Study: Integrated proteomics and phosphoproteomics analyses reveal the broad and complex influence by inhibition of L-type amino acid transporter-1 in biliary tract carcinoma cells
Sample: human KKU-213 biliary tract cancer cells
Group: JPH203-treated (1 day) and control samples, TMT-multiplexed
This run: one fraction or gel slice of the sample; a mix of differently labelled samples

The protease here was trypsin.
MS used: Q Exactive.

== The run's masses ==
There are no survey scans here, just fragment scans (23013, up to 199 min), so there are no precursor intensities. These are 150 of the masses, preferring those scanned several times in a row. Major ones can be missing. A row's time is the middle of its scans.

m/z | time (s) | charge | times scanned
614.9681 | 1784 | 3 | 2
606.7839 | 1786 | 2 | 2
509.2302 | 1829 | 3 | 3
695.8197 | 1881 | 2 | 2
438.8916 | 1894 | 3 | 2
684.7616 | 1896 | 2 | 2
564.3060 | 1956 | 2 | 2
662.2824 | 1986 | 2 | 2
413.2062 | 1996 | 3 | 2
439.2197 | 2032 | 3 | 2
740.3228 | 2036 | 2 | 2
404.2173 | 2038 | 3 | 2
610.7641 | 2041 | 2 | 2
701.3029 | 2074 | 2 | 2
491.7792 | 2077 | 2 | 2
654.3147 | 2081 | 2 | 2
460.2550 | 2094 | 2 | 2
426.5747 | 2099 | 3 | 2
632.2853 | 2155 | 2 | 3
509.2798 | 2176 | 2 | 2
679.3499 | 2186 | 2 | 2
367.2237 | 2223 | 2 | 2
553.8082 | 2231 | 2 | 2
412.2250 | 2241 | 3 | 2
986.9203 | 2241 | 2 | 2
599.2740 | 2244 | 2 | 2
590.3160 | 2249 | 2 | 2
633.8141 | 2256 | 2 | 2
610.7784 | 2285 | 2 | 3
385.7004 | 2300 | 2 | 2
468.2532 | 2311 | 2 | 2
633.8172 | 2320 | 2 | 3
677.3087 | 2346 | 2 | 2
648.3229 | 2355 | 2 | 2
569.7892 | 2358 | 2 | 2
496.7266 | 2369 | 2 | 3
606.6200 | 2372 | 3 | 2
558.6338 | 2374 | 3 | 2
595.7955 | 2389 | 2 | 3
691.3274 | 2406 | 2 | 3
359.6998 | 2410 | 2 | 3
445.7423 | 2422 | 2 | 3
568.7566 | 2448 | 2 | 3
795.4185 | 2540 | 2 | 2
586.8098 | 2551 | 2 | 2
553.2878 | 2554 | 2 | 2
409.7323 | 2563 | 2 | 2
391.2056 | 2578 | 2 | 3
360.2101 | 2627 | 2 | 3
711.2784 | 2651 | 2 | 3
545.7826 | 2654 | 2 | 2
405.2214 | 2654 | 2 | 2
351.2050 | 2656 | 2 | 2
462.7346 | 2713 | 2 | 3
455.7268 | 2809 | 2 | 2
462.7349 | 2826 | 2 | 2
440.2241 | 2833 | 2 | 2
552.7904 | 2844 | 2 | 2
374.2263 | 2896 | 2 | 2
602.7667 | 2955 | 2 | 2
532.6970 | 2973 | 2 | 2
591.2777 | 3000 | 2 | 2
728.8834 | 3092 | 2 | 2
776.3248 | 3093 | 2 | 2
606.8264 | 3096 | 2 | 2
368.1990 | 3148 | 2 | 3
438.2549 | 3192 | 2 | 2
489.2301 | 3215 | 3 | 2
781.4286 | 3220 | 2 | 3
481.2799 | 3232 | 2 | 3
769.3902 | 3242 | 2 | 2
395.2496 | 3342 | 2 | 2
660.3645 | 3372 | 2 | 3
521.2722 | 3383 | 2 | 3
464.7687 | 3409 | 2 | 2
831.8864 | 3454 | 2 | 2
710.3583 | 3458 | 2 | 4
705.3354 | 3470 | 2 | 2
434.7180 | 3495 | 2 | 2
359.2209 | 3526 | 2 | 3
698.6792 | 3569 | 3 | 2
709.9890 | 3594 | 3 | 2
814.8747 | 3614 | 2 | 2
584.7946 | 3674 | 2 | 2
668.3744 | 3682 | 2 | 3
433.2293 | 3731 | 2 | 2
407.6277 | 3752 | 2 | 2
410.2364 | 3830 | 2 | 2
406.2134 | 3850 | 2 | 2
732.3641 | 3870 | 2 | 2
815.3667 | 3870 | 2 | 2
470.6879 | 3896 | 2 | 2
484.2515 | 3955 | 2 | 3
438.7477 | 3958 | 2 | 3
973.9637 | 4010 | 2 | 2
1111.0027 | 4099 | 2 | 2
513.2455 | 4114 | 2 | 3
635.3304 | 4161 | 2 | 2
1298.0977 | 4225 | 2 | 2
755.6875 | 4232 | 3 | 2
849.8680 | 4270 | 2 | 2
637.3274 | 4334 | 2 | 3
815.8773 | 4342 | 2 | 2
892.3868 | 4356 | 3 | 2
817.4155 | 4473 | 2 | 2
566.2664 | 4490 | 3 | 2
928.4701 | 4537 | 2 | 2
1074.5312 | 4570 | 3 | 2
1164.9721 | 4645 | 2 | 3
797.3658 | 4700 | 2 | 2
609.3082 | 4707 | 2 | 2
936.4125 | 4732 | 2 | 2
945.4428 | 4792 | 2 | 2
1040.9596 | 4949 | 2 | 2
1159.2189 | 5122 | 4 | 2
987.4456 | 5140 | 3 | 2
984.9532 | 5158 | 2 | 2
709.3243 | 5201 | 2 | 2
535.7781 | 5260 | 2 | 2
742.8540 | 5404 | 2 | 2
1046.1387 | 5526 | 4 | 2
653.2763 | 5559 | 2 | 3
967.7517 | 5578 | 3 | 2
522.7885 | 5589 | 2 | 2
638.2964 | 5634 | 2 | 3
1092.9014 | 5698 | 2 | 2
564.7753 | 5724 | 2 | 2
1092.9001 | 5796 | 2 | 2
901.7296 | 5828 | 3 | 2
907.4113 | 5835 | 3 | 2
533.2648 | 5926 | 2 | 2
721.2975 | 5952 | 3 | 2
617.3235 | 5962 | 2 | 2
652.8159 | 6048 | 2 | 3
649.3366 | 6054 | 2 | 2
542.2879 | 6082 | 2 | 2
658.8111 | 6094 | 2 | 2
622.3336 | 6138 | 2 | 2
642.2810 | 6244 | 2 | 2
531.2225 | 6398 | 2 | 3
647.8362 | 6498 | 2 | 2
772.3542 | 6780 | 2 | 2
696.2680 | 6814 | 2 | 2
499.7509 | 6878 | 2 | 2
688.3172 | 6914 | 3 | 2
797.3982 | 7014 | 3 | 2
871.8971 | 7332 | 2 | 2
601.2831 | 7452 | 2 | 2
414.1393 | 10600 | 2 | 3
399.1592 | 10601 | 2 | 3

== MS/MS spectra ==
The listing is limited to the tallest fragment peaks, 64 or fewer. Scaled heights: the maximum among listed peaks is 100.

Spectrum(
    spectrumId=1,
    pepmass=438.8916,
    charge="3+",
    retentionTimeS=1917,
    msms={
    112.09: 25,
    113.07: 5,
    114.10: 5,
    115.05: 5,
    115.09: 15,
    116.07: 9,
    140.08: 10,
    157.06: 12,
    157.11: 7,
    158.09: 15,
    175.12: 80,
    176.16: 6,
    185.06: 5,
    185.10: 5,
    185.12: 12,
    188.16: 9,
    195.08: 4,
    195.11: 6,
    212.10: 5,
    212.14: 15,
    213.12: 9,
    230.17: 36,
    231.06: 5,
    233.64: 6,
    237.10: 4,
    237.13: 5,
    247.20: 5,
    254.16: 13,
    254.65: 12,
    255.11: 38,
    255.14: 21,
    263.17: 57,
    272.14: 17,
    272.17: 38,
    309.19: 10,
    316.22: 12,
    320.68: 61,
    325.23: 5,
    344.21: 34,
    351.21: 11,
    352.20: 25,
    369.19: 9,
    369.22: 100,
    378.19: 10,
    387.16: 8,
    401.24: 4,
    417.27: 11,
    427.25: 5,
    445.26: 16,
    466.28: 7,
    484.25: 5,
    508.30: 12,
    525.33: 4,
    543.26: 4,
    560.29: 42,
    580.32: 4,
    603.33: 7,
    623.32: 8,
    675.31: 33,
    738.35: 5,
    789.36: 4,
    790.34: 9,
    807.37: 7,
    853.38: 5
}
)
Proposed peptide: (tmt)-NTDDDRPPR [secure]
Peaks accounted for: y3+ 369.22; y1+ 175.12; y5++ 320.68; y4++ 263.17; b3+ 560.29; y2+ 272.17; intact tag 230.17; b1+ 344.21; b4+ 675.31; imm. R-NH3 112.09; y3-NH3+ 352.20; y2-NH3+ 255.14; int. DR 272.14; b2+ 445.26; y1-NH3+ 158.09; y2-H2O+ 254.16; a1+ 316.22; y3++ 185.12; y4-NH3++ 254.65; y4-NH3+ 508.30; y3-H2O+ 351.21; a2+ 417.27; y6++ 378.19; b5+ 790.34; y6-H2O++ 369.19; y5-NH3+ 623.32; int. DDR 387.16; y1-H2O+ 157.11; int. PP 195.11; y6-NH3+ 738.35; int. DD 231.06; b2-H2O+ 427.25; y7-NH3+ 853.38; b3-NH3+ 543.26; y4+ 525.33

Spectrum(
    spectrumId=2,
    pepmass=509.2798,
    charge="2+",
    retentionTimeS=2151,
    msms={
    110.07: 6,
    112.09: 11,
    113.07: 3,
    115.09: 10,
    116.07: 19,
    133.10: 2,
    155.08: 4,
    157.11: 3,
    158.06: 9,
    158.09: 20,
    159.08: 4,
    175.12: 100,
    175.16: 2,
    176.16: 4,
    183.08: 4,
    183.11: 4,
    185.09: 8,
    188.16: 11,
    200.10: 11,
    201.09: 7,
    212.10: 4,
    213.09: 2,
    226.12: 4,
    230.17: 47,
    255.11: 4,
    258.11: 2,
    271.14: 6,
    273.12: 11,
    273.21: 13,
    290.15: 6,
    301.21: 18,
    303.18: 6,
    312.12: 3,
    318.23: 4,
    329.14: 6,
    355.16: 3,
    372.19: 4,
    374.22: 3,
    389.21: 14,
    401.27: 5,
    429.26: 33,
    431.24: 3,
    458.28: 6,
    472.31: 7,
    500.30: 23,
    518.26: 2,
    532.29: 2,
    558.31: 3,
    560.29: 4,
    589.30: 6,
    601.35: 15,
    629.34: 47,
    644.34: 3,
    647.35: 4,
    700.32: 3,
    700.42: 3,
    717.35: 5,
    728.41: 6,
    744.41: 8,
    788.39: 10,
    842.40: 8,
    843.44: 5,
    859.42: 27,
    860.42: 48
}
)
Proposed peptide: (tmt)-AQAEVDR [secure]
Peaks accounted for: y1+ 175.12; intact tag 230.17; b4+ 629.34; b2+ 429.26; b3+ 500.30; y1-NH3+ 158.09; b1+ 301.21; a4+ 601.35; y3+ 389.21; a1+ 273.21; int. QA 200.10; y2-NH3+ 273.12; imm. R-NH3 112.09; a3+ 472.31; int. AE 201.09; b5+ 728.41; y5+ 589.30; int. QAE 329.14; y2+ 290.15; a2+ 401.27; b6+ 843.44; y6+ 717.35; int. AE-H2O 183.08; y3-NH3+ 372.19; y1-H2O+ 157.11; y6-NH3+ 700.32; a5+ 700.42; y4+ 518.26

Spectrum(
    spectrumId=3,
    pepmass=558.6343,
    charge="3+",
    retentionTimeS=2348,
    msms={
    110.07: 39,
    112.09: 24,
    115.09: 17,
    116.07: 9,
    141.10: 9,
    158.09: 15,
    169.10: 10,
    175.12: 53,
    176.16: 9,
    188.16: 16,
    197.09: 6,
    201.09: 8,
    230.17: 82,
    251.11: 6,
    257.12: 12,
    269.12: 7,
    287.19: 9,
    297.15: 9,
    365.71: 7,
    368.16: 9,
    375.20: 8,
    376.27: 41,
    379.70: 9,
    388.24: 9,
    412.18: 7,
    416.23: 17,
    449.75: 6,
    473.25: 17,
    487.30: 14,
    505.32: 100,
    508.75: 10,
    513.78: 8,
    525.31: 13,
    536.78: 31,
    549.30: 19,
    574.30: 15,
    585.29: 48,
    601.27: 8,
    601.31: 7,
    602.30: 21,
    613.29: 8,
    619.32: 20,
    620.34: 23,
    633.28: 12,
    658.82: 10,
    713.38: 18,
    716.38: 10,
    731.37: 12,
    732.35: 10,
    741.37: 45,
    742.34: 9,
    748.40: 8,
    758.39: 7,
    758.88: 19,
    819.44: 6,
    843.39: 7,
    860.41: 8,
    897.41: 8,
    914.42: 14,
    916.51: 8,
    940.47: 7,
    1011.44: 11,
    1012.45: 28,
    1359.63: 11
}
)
Proposed peptide: (tmt)-GEGERPAQN(deam)EK(tmt) [secure]
Peaks accounted for: y2+ 505.32; intact tag 230.17; b9++ 585.29; b5-NH3+ 741.37; y1+ 376.27; imm. R-NH3 112.09; y3+ 620.34; b4+ 602.30; b3+ 473.25; b2+ 416.23; a4+ 574.30; y2-H2O+ 487.30; y4-NH3+ 731.37; b1+ 287.19; b5++ 379.70; int. PAQ 297.15; a2+ 388.24; y4+ 748.40; int. PAQN(deam) 412.18; y5+ 819.44

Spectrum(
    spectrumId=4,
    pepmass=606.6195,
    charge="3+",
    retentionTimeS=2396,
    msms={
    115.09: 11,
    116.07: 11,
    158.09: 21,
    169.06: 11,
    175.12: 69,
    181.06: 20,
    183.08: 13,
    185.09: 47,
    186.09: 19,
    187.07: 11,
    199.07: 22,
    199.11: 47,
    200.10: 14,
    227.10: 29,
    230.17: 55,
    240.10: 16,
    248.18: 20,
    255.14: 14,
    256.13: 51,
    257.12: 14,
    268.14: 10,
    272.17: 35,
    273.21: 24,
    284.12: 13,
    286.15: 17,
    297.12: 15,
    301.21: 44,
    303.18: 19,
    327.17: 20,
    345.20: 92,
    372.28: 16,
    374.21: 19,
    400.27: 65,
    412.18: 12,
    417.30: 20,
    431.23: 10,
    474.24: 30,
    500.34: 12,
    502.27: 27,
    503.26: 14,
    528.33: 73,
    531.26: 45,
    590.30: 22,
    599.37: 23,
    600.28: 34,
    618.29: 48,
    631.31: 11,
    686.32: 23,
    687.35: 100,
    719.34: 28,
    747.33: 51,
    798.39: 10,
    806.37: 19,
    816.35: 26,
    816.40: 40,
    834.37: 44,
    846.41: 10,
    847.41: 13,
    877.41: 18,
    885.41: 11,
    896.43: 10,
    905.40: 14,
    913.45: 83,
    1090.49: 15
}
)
Proposed peptide: (tmt)-N(deam)EGSESAPEGQAQQR [secure]
Peaks accounted for: y6+ 687.35; b1+ 345.20; y8+ 913.45; y1+ 175.12; intact tag 230.17; b5+ 747.33; int. SAP 256.13; b4+ 618.29; int. PE-CO 199.11; b3+ 531.26; b6+ 834.37; y7+ 816.40; b4-H2O+ 600.28; b2+ 474.24; int. PE 227.10; a5+ 719.34; y4+ 502.27; b6-H2O+ 816.35; a4+ 590.30; y1-NH3+ 158.09; int. GQ 186.09; y2+ 303.18; a6+ 806.37; a7+ 877.41; y2-NH3+ 286.15; b7+ 905.40; int. QA 200.10; int. QQ 257.12; int. PEG 284.12; int. PEGQ 412.18; int. EG-H2O 169.06; int. EG 187.07; y3+ 431.23; y7-H2O+ 798.39; y8-NH3+ 896.43

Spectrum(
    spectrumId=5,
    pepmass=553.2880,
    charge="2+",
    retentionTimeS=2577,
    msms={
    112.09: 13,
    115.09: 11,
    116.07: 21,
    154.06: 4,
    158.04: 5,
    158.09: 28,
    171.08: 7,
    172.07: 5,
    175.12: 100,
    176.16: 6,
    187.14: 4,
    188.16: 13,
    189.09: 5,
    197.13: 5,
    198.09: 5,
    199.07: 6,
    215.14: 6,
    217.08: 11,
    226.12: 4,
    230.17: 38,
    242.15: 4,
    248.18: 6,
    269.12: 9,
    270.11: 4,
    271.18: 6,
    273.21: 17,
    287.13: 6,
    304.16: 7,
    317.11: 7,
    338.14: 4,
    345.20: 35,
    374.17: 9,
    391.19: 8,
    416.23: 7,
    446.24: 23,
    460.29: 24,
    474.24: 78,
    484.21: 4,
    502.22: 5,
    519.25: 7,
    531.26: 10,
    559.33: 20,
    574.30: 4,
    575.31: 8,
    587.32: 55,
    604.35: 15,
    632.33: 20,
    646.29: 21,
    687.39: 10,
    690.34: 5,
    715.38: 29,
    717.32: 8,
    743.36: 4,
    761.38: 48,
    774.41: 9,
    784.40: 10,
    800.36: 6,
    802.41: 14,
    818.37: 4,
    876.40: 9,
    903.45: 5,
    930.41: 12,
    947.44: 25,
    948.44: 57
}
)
Proposed peptide: (tmt)-DELQSER [secure]
Peaks accounted for: y1+ 175.12; b2+ 474.24; b3+ 587.32; y6+ 761.38; intact tag 230.17; b1+ 345.20; b4+ 715.38; y1-NH3+ 158.09; a2+ 446.24; y5+ 632.33; a3+ 559.33; b5+ 802.41; imm. R-NH3 112.09; int. SE 217.08; b5-H2O+ 784.40; a4+ 687.39; a5+ 774.41; y3-NH3+ 374.17; y3+ 391.19; y4+ 519.25; y2+ 304.16; int. SE-H2O 199.07; y2-NH3+ 287.13; y4-NH3+ 502.22; int. SE-CO 189.09; int. LQ 242.15; y6-H2O+ 743.36

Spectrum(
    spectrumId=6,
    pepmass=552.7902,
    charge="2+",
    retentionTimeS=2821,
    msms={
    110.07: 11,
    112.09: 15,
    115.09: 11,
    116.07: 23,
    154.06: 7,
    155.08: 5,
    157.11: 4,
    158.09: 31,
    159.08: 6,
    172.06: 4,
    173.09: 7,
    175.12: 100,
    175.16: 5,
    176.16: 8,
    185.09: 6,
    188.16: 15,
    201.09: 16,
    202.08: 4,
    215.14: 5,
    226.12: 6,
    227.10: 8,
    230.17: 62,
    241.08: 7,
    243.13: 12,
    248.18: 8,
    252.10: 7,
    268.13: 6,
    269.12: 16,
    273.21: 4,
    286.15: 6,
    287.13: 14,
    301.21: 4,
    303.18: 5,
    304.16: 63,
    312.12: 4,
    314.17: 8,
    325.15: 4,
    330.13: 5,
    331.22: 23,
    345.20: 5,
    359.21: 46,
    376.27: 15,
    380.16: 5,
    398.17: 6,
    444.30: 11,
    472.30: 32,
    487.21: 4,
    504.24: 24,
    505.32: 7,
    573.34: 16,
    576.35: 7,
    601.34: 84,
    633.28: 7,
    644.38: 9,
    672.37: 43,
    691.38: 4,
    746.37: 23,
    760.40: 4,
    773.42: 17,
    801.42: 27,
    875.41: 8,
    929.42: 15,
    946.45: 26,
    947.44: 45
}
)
Proposed peptide: (tmt)-ELEAEER [secure]
Peaks accounted for: y1+ 175.12; b3+ 601.34; y2+ 304.16; intact tag 230.17; b1+ 359.21; b4+ 672.37; b2+ 472.30; y1-NH3+ 158.09; b5+ 801.42; y4+ 504.24; y6+ 746.37; a1+ 331.22; a5+ 773.42; a3+ 573.34; int. EA 201.09; imm. R-NH3 112.09; y2-NH3+ 287.13; int. LE 243.13; a2+ 444.30; a4+ 644.38; int. LEA 314.17; int. EA-CO 173.09; y5+ 633.28; y2-H2O+ 286.15; int. LE-CO 215.14; int. EAE 330.13; y1-H2O+ 157.11; y4-NH3+ 487.21; int. EAE-H2O 312.12

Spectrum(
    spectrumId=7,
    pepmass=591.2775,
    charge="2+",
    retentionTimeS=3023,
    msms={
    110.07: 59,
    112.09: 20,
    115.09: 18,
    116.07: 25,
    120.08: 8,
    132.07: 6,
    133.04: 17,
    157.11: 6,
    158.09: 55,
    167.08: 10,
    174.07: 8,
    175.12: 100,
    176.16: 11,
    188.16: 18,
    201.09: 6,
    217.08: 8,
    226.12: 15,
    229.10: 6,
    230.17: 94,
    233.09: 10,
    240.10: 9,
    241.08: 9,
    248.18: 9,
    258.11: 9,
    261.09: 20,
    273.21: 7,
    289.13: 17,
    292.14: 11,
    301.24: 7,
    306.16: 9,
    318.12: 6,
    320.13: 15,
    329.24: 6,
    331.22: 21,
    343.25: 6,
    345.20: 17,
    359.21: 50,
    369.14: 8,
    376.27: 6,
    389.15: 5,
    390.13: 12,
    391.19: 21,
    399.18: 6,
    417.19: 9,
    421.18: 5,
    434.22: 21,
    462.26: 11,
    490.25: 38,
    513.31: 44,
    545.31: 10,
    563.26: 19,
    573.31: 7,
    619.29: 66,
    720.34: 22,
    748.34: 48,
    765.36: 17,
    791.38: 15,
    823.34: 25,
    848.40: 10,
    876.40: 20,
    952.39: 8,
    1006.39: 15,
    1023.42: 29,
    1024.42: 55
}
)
Proposed peptide: (tmt)-EMEEQMR [secure]
Peaks accounted for: y1+ 175.12; intact tag 230.17; b3+ 619.29; y1-NH3+ 158.09; b1+ 359.21; b4+ 748.34; b2+ 490.25; y6+ 823.34; a4+ 720.34; a1+ 331.22; y3+ 434.22; b5+ 876.40; imm. R-NH3 112.09; y4+ 563.26; y2-NH3+ 289.13; int. MEE 390.13; a2+ 462.26; a5+ 848.40; y2+ 306.16; y3-NH3+ 417.19; y1-H2O+ 157.11; int. EQM 389.15

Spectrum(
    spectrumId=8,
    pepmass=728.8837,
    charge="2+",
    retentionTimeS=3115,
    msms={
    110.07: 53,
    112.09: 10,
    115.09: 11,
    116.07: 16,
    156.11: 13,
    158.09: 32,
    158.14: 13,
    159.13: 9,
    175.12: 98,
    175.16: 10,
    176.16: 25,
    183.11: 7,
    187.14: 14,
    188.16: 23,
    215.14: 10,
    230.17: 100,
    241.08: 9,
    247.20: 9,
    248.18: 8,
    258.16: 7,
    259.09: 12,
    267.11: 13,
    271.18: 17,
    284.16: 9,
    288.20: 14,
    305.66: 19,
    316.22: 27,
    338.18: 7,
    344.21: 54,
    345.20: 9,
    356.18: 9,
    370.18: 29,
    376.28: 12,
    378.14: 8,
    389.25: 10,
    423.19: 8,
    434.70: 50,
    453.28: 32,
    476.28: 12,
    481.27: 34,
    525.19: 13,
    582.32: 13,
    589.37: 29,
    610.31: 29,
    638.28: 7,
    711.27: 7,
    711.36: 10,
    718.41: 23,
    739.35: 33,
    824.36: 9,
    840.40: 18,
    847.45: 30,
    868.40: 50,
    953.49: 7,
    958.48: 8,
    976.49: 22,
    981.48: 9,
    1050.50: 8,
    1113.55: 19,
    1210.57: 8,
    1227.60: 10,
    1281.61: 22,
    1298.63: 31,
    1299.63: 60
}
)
Proposed peptide: (tmt)-NHEEEISTLR [secure]
Peaks accounted for: intact tag 230.17; y1+ 175.12; b1+ 344.21; imm. H 110.07; b5+ 868.40; b5++ 434.70; b2+ 481.27; b4+ 739.35; y1-NH3+ 158.09; a2+ 453.28; y7+ 847.45; b3+ 610.31; y5+ 589.37; a1+ 316.22; y6+ 718.41; y8+ 976.49; y9+ 1113.55; a5+ 840.40; y2-NH3+ 271.18; int. TL-CO 187.14; y2+ 288.20; int. HE 267.11; int. HEEE 525.19; a3+ 582.32; int. EE 259.09; y4+ 476.28; int. TL 215.14; imm. R-NH3 112.09; a4+ 711.36; y3+ 389.25; int. EE-H2O 241.08; b6+ 981.48; y8-H2O+ 958.48; b7-H2O+ 1050.50; a6+ 953.49

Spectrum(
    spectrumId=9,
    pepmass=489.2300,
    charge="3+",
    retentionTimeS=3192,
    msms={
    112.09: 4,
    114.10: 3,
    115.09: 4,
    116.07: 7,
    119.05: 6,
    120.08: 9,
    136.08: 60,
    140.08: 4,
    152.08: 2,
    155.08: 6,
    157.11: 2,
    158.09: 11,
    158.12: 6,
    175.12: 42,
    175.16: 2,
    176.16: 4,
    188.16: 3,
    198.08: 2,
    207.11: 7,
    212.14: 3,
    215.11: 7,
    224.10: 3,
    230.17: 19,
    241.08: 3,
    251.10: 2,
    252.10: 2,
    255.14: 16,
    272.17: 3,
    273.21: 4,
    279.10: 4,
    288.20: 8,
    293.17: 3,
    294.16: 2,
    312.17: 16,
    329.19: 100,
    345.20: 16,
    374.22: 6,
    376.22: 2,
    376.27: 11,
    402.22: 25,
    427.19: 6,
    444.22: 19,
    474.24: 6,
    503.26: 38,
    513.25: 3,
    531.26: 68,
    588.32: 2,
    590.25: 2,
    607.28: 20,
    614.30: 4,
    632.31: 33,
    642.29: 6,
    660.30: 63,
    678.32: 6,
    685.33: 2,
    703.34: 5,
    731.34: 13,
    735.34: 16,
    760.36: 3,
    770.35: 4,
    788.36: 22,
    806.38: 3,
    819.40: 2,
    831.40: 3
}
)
Proposed peptide: (tmt)-DGEEAGAYDGPR [secure]
Peaks accounted for: y3+ 329.19; b3+ 531.26; b4+ 660.30; imm. Y 136.08; y1+ 175.12; a3+ 503.26; a4+ 632.31; b2+ 402.22; b6+ 788.36; y5+ 607.28; intact tag 230.17; y4+ 444.22; y3-NH3+ 312.17; y7+ 735.34; y2-NH3+ 255.14; b1+ 345.20; b5+ 731.34; y1-NH3+ 158.09; y6+ 678.32; int. GP 155.08; y4-NH3+ 427.19; a2+ 374.22; b4-H2O+ 642.29; a5+ 703.34; b6-H2O+ 770.35; int. YD 279.10; imm. R-NH3 112.09; y2+ 272.17; b3-H2O+ 513.25; y8+ 806.38; a6+ 760.36; y1-H2O+ 157.11; int. YD-CO 251.10; y5-NH3+ 590.25

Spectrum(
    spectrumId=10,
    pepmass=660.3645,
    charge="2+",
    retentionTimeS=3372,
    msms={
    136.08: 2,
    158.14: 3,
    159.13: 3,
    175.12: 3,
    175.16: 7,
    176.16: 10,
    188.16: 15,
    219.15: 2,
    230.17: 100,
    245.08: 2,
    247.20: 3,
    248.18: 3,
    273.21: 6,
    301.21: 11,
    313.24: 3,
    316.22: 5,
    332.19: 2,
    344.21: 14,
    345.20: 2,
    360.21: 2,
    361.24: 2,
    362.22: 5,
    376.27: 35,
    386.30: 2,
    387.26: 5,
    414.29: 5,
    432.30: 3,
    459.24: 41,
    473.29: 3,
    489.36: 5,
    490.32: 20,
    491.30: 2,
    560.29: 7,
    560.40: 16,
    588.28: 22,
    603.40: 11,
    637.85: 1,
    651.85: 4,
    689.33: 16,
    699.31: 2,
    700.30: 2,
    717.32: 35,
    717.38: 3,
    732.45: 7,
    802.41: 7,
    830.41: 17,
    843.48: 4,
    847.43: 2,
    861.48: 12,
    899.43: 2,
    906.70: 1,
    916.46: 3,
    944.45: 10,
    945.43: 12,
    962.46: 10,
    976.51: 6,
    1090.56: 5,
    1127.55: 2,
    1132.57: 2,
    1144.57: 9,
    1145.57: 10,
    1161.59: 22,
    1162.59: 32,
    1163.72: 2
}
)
Proposed peptide: (tmt)-NDEELNK(tmt) [secure]
Peaks accounted for: intact tag 230.17; b2+ 459.24; b4+ 717.32; y1+ 376.27; b3+ 588.28; y2+ 490.32; b5+ 830.41; a4+ 689.33; b1+ 344.21; y5+ 861.48; y3+ 603.40; b6+ 944.45; a5+ 802.41; y4+ 732.45; a3+ 560.29; y6+ 976.51; a1+ 316.22; precursor-NH3++ 651.85; y5-H2O+ 843.48; y2-NH3+ 473.29; a6+ 916.46; int. DE 245.08; b4-H2O+ 699.31; b4-NH3+ 700.30

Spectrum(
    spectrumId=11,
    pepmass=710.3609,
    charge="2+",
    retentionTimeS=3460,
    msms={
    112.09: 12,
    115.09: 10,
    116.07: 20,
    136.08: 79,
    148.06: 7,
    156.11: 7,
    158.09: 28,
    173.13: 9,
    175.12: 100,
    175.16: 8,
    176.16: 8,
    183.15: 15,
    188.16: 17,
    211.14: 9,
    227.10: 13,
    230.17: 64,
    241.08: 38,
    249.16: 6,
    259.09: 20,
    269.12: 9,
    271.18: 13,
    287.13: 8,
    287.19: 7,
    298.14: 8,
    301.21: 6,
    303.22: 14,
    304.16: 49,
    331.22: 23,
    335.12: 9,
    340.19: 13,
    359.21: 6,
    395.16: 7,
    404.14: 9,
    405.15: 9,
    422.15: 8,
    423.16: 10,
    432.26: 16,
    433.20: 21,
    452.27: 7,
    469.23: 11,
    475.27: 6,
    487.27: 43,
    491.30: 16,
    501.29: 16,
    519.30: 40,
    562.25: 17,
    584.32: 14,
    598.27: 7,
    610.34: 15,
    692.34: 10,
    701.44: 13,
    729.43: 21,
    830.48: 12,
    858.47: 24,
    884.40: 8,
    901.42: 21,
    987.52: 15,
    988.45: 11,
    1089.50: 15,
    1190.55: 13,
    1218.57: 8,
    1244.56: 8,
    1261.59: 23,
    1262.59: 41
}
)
Proposed peptide: (tmt)-TTSPLEEEER [secure]
Peaks accounted for: y1+ 175.12; intact tag 230.17; y2+ 304.16; b3+ 519.30; int. EE-H2O 241.08; y1-NH3+ 158.09; b6+ 858.47; b1+ 331.22; b5+ 729.43; y7+ 901.42; y3+ 433.20; int. EE 259.09; y4+ 562.25; a3+ 491.30; b3-H2O+ 501.29; b2+ 432.26; int. PL-CO 183.15; y9+ 1089.50; b7+ 987.52; a1+ 303.22; int. PLE 340.19; a5+ 701.44; a6+ 830.48; imm. R-NH3 112.09; int. PLEE 469.23; y8+ 988.45; int. PL 211.14; y7-NH3+ 884.40; y2-NH3+ 287.13; int. PLEEE 598.27

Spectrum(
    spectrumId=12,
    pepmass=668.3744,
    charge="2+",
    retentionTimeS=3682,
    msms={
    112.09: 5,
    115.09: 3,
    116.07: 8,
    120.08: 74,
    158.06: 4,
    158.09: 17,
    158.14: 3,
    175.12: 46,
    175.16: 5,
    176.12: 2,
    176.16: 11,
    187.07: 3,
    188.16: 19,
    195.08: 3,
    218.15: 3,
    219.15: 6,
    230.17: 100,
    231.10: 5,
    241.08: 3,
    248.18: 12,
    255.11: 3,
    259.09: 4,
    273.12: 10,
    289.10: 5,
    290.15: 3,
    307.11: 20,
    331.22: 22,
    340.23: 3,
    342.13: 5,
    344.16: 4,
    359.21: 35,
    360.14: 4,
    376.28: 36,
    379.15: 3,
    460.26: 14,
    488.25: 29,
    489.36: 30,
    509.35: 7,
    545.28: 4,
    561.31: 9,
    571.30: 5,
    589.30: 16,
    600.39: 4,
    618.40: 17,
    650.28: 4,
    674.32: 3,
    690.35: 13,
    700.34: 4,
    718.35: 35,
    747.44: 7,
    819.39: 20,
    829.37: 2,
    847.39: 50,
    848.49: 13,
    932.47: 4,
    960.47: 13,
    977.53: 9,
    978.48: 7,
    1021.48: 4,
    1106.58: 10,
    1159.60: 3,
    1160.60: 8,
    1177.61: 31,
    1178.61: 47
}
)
Proposed peptide: (tmt)-EETEELK(tmt) [secure]
Peaks accounted for: intact tag 230.17; b5+ 847.39; y1+ 376.28; b4+ 718.35; b1+ 359.21; y2+ 489.36; b2+ 488.25; a1+ 331.22; a5+ 819.39; y3+ 618.40; b3+ 589.30; a2+ 460.26; b6+ 960.47; y5+ 848.49; a4+ 690.35; y6+ 977.53; a3+ 561.31; y4+ 747.44; int. ETE-H2O 342.13; b3-H2O+ 571.30; int. ETE 360.14; b4-H2O+ 700.34; y3-H2O+ 600.39; a6+ 932.47; b5-H2O+ 829.37

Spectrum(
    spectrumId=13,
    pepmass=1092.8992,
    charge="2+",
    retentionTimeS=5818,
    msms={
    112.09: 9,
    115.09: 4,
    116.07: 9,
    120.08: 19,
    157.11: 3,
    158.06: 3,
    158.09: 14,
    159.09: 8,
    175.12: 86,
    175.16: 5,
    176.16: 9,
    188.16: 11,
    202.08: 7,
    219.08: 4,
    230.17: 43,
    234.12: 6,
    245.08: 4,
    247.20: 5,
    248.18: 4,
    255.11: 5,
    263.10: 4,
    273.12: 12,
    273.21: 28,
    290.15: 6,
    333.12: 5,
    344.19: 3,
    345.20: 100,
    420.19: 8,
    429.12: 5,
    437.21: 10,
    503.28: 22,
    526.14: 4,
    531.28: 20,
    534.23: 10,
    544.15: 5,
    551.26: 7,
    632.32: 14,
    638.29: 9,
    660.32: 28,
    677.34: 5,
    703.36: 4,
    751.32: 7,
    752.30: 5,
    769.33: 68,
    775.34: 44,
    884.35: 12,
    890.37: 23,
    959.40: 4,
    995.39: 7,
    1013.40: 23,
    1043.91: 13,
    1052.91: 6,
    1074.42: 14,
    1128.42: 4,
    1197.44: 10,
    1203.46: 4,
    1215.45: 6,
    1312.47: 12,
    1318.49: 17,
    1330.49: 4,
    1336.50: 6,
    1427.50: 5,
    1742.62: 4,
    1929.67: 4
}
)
Proposed peptide: (tmt)-DWEDDS(ph)DEDMSNFDR [secure]
Peaks accounted for: b1+ 345.20; y1+ 175.12; y6+ 769.33; b4+ 775.34; intact tag 230.17; b3+ 660.32; y8+ 1013.40; b5+ 890.37; a2+ 503.28; b2+ 531.28; imm. F 120.08; b9-H3PO4+ 1318.49; y1-NH3+ 158.09; b7-H3PO4+ 1074.42; a3+ 632.32; precursor-H3PO4++ 1043.91; y2-NH3+ 273.12; y7+ 884.35; y11-H3PO4+ 1312.47; y3+ 437.21; y4-NH3+ 534.23; y10-H3PO4+ 1197.44; imm. R-NH3 112.09; y5+ 638.29; imm. W 159.09; y3-NH3+ 420.19; y6-H2O+ 751.32; y4+ 551.26; y8-H2O+ 995.39; int. SN 202.08; y2+ 290.15; int. MSN 333.12; y12-H3PO4+ 1427.50; y6-NH3+ 752.30; int. MS 219.08; b6-H3PO4+ 959.40; y14-H3PO4+ 1742.62; b8-H3PO4+ 1203.46; int. ED 245.08; y9+ 1128.42; int. FD 263.10; y1-H2O+ 157.11

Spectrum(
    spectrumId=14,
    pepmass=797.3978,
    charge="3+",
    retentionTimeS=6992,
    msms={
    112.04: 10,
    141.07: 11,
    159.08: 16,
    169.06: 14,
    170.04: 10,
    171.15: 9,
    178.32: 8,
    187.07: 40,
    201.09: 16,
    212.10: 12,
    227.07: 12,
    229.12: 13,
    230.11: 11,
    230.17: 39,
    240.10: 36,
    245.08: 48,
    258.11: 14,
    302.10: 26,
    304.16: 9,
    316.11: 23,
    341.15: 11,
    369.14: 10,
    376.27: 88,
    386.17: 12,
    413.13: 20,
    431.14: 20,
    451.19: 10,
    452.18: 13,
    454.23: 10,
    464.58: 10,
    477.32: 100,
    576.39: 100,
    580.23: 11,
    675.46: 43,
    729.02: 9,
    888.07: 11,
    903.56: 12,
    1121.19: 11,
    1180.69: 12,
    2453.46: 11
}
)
Proposed peptide: (ac)-SGEDEQQEQTIAEDLVVTK(tmt) [probable]
Peaks accounted for: y2+ 477.32; y3+ 576.39; y1+ 376.27; int. ED 245.08; y4+ 675.46; b2+ 187.07; intact tag 230.17; int. EQ-H2O 240.10; int. GED 302.10; b3+ 316.11; b4-H2O+ 413.13; b4+ 431.14; int. AE 201.09; a2+ 159.08; b2-H2O+ 169.06; int. EQ 258.11; int. DL 229.12; y6+ 903.56; int. EQQ 386.17; int. ED-H2O 227.07; int. QT-H2O 212.10; int. QT 230.11

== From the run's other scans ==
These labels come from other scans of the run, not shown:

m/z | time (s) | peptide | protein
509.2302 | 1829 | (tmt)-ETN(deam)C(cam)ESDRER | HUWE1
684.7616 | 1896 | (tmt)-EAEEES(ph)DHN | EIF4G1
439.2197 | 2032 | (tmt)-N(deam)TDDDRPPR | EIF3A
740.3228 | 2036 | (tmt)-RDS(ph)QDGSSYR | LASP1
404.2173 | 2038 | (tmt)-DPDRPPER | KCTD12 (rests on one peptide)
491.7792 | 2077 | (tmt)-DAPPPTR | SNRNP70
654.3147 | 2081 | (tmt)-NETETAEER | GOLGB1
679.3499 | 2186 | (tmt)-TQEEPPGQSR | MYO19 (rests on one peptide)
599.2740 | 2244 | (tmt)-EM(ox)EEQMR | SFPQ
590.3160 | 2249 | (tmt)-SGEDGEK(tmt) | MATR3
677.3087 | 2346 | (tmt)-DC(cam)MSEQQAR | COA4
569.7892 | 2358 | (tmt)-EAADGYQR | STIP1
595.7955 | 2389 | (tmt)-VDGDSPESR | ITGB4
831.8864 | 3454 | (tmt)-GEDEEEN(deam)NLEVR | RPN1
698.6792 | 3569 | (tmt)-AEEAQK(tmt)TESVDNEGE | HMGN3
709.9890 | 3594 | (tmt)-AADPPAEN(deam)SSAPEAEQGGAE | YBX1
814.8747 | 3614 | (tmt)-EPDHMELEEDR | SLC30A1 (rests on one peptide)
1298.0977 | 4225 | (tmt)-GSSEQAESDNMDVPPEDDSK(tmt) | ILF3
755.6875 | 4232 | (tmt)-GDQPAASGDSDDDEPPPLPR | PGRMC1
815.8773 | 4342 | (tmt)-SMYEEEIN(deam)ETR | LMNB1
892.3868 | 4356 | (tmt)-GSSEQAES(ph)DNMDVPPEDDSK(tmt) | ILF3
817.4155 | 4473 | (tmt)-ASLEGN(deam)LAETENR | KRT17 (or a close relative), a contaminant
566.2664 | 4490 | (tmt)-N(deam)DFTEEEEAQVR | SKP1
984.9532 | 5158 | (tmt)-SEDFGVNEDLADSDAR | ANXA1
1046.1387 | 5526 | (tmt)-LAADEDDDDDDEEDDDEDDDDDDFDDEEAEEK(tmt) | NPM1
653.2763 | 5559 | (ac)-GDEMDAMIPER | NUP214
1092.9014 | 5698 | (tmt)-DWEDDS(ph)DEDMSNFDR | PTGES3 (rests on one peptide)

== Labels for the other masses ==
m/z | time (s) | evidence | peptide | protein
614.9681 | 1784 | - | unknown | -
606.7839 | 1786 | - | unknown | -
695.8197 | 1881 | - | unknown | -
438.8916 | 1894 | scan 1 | (tmt)-NTDDDRPPR | EIF3A
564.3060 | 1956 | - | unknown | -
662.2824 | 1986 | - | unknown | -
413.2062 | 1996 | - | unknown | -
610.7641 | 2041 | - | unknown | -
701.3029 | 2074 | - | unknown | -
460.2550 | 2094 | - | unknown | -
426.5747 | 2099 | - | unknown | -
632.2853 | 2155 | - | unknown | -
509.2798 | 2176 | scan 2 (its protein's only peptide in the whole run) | (tmt)-AQAEVDR | ERC1 (or a close relative) (rests on one peptide)
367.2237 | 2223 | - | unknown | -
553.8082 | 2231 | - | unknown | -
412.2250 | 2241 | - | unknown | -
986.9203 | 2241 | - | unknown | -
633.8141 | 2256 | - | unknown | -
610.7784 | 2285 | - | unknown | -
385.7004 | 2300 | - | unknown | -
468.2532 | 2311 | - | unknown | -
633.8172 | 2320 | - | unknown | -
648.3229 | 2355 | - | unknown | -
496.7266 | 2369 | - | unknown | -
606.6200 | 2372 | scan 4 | (tmt)-N(deam)EGSESAPEGQAQQR | YBX1
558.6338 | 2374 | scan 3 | (tmt)-GEGERPAQN(deam)EK(tmt) | HNRNPM
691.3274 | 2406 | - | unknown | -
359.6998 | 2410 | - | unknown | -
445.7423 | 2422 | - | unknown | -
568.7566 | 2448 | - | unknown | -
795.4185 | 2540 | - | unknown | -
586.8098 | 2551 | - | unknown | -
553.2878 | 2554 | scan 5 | (tmt)-DELQSER | SMC3
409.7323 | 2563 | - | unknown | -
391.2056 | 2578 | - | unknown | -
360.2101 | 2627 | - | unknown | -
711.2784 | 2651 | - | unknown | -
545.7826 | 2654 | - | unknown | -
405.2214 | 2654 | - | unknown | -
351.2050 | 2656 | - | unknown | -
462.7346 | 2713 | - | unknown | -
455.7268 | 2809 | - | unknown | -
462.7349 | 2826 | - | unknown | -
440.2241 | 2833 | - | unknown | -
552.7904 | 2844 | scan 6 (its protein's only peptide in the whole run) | (tmt)-ELEAEER | GADD45GIP1 (rests on one peptide)
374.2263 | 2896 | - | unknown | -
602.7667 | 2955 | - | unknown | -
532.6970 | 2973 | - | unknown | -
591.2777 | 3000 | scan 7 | (tmt)-EMEEQMR | SFPQ
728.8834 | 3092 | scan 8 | (tmt)-NHEEEISTLR | KRT19 (or a close relative)
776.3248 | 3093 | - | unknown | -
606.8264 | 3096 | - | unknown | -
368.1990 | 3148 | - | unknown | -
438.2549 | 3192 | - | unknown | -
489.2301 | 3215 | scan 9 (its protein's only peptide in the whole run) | (tmt)-DGEEAGAYDGPR | PDIA3 (rests on one peptide)
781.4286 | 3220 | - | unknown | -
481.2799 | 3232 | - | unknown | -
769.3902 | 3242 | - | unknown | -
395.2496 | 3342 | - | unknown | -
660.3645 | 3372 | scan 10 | (tmt)-NDEELNK(tmt) | H2AX (or a close relative)
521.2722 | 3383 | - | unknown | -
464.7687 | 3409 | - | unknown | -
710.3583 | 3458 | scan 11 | (tmt)-TTSPLEEEER | ACIN1
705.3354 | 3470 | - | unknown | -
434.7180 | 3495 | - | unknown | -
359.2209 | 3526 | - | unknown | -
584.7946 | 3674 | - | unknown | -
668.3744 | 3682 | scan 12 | (tmt)-EETEELK(tmt) | XRCC6
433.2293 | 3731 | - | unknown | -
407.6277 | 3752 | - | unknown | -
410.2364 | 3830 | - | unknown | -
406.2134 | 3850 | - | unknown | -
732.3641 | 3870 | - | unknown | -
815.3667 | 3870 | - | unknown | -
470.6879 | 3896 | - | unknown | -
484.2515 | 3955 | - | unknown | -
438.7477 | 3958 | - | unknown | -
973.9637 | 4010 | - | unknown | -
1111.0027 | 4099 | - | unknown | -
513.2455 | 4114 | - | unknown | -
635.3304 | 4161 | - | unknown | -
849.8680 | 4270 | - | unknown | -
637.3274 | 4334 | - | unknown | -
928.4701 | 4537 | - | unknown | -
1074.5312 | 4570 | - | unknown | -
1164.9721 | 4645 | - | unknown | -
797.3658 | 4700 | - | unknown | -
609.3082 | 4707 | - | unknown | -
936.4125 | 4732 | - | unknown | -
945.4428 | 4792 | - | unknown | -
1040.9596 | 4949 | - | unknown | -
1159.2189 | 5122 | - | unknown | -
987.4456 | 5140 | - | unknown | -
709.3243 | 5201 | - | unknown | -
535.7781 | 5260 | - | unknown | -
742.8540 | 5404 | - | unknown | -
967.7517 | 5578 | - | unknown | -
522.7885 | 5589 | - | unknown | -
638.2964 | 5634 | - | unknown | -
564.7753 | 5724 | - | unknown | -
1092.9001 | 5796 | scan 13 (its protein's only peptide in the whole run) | (tmt)-DWEDDS(ph)DEDMSNFDR | PTGES3 (rests on one peptide)
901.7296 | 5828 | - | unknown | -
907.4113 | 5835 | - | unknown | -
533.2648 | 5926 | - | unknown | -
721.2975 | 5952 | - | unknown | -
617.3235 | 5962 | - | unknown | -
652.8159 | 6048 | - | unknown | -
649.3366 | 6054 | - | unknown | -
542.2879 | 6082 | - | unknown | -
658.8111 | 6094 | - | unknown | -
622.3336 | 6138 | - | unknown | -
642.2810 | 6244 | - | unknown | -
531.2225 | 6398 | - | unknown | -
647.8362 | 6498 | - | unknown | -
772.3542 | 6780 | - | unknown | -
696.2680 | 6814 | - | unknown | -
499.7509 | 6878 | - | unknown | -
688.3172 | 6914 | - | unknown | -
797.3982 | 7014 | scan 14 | (ac)-SGEDEQQEQTIAEDLVVTK(tmt) | PA2G4
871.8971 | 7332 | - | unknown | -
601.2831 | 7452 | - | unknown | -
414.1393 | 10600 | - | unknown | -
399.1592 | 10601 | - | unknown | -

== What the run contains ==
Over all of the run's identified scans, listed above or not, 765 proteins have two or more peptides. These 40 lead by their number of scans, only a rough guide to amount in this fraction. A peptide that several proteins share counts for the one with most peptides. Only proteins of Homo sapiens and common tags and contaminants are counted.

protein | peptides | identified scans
Plectin (PLEC, Q15149) | 72 | 113
Myosin-9 (MYH9, P35579) | 23 | 42
Eukaryotic translation initiation factor 3 subunit A (EIF3A, Q14152) | 24 | 40
Prelamin-A/C (LMNA, P02545) | 17 | 40
Nucleophosmin (NPM1, P06748) | 15 | 30
Heat shock protein HSP 90-alpha (HSP90AA1, P07900) | 9 | 30
Endoplasmin (HSP90B1, P14625) | 10 | 28
Y-box-binding protein 1 (YBX1, P67809) | 10 | 28
Keratin, type II cytoskeletal 7 (KRT7, P08729) | 8 | 25
Lamin-B1 (LMNB1, P20700) | 11 | 24
Keratin, type I cytoskeletal 18 (KRT18, P05783) | 9 | 24
Keratin, type I cytoskeletal 19 (KRT19, P08727) | 8 | 24
Calnexin (CANX, P27824) | 9 | 23
Heterogeneous nuclear ribonucleoprotein K (HNRNPK, P61978) | 7 | 23
Heat shock protein HSP 90-beta (HSP90AB1, P08238) | 7 | 22
Vimentin (VIM, P08670) | 9 | 21
Nucleolin (NCL, P19338) | 8 | 21
Keratin, type II cytoskeletal 8 (KRT8, P05787) | 7 | 21
Hepatoma-derived growth factor (HDGF, P51858) | 8 | 20
Annexin A1 (ANXA1, P04083) | 4 | 20
Prothymosin alpha (PTMA, P06454) | 4 | 19
Eukaryotic translation initiation factor 4B (EIF4B, P23588) | 8 | 18
Interleukin enhancer-binding factor 3 (ILF3, Q12906) | 3 | 18
E3 ubiquitin-protein ligase HUWE1 (HUWE1, Q7Z6Z7) | 11 | 17
Transitional endoplasmic reticulum ATPase (VCP, P55072) | 10 | 17
Keratin, type I cytoskeletal 17 (KRT17, Q04695), a common contaminant | 6 | 17
17S U2 SnRNP complex component HTATSF1 (HTATSF1, O43719) | 11 | 16
14-3-3 protein zeta/delta (YWHAZ, P63104) | 4 | 16
Serine/arginine repetitive matrix protein 2 (SRRM2, Q9UQ35) | 12 | 15
Pinin (PNN, Q9H307) | 9 | 15
Lamin-B2 (LMNB2, Q03252) | 8 | 15
Tight junction protein 2 (TJP2, Q9UDY2) | 11 | 14
SWI/SNF-related matrix-associated actin-dependent regulator of chromatin subfamily A member 5 (SMARCA5, O60264) | 7 | 14
Heterogeneous nuclear ribonucleoproteins A2/B1 (HNRNPA2B1, P22626) | 6 | 14
Eukaryotic translation initiation factor 4 gamma 1 (EIF4G1, Q04637) | 8 | 13
14-3-3 protein sigma (SFN, P31947) | 7 | 13
Thyroid hormone receptor-associated protein 3 (THRAP3, Q9Y2W1) | 7 | 13
Nuclear mitotic apparatus protein 1 (NUMA1, Q14980) | 7 | 13
Heterogeneous nuclear ribonucleoprotein A3 (HNRNPA3, P51991) | 6 | 13
Exportin-2 (CSE1L, P55060) | 5 | 13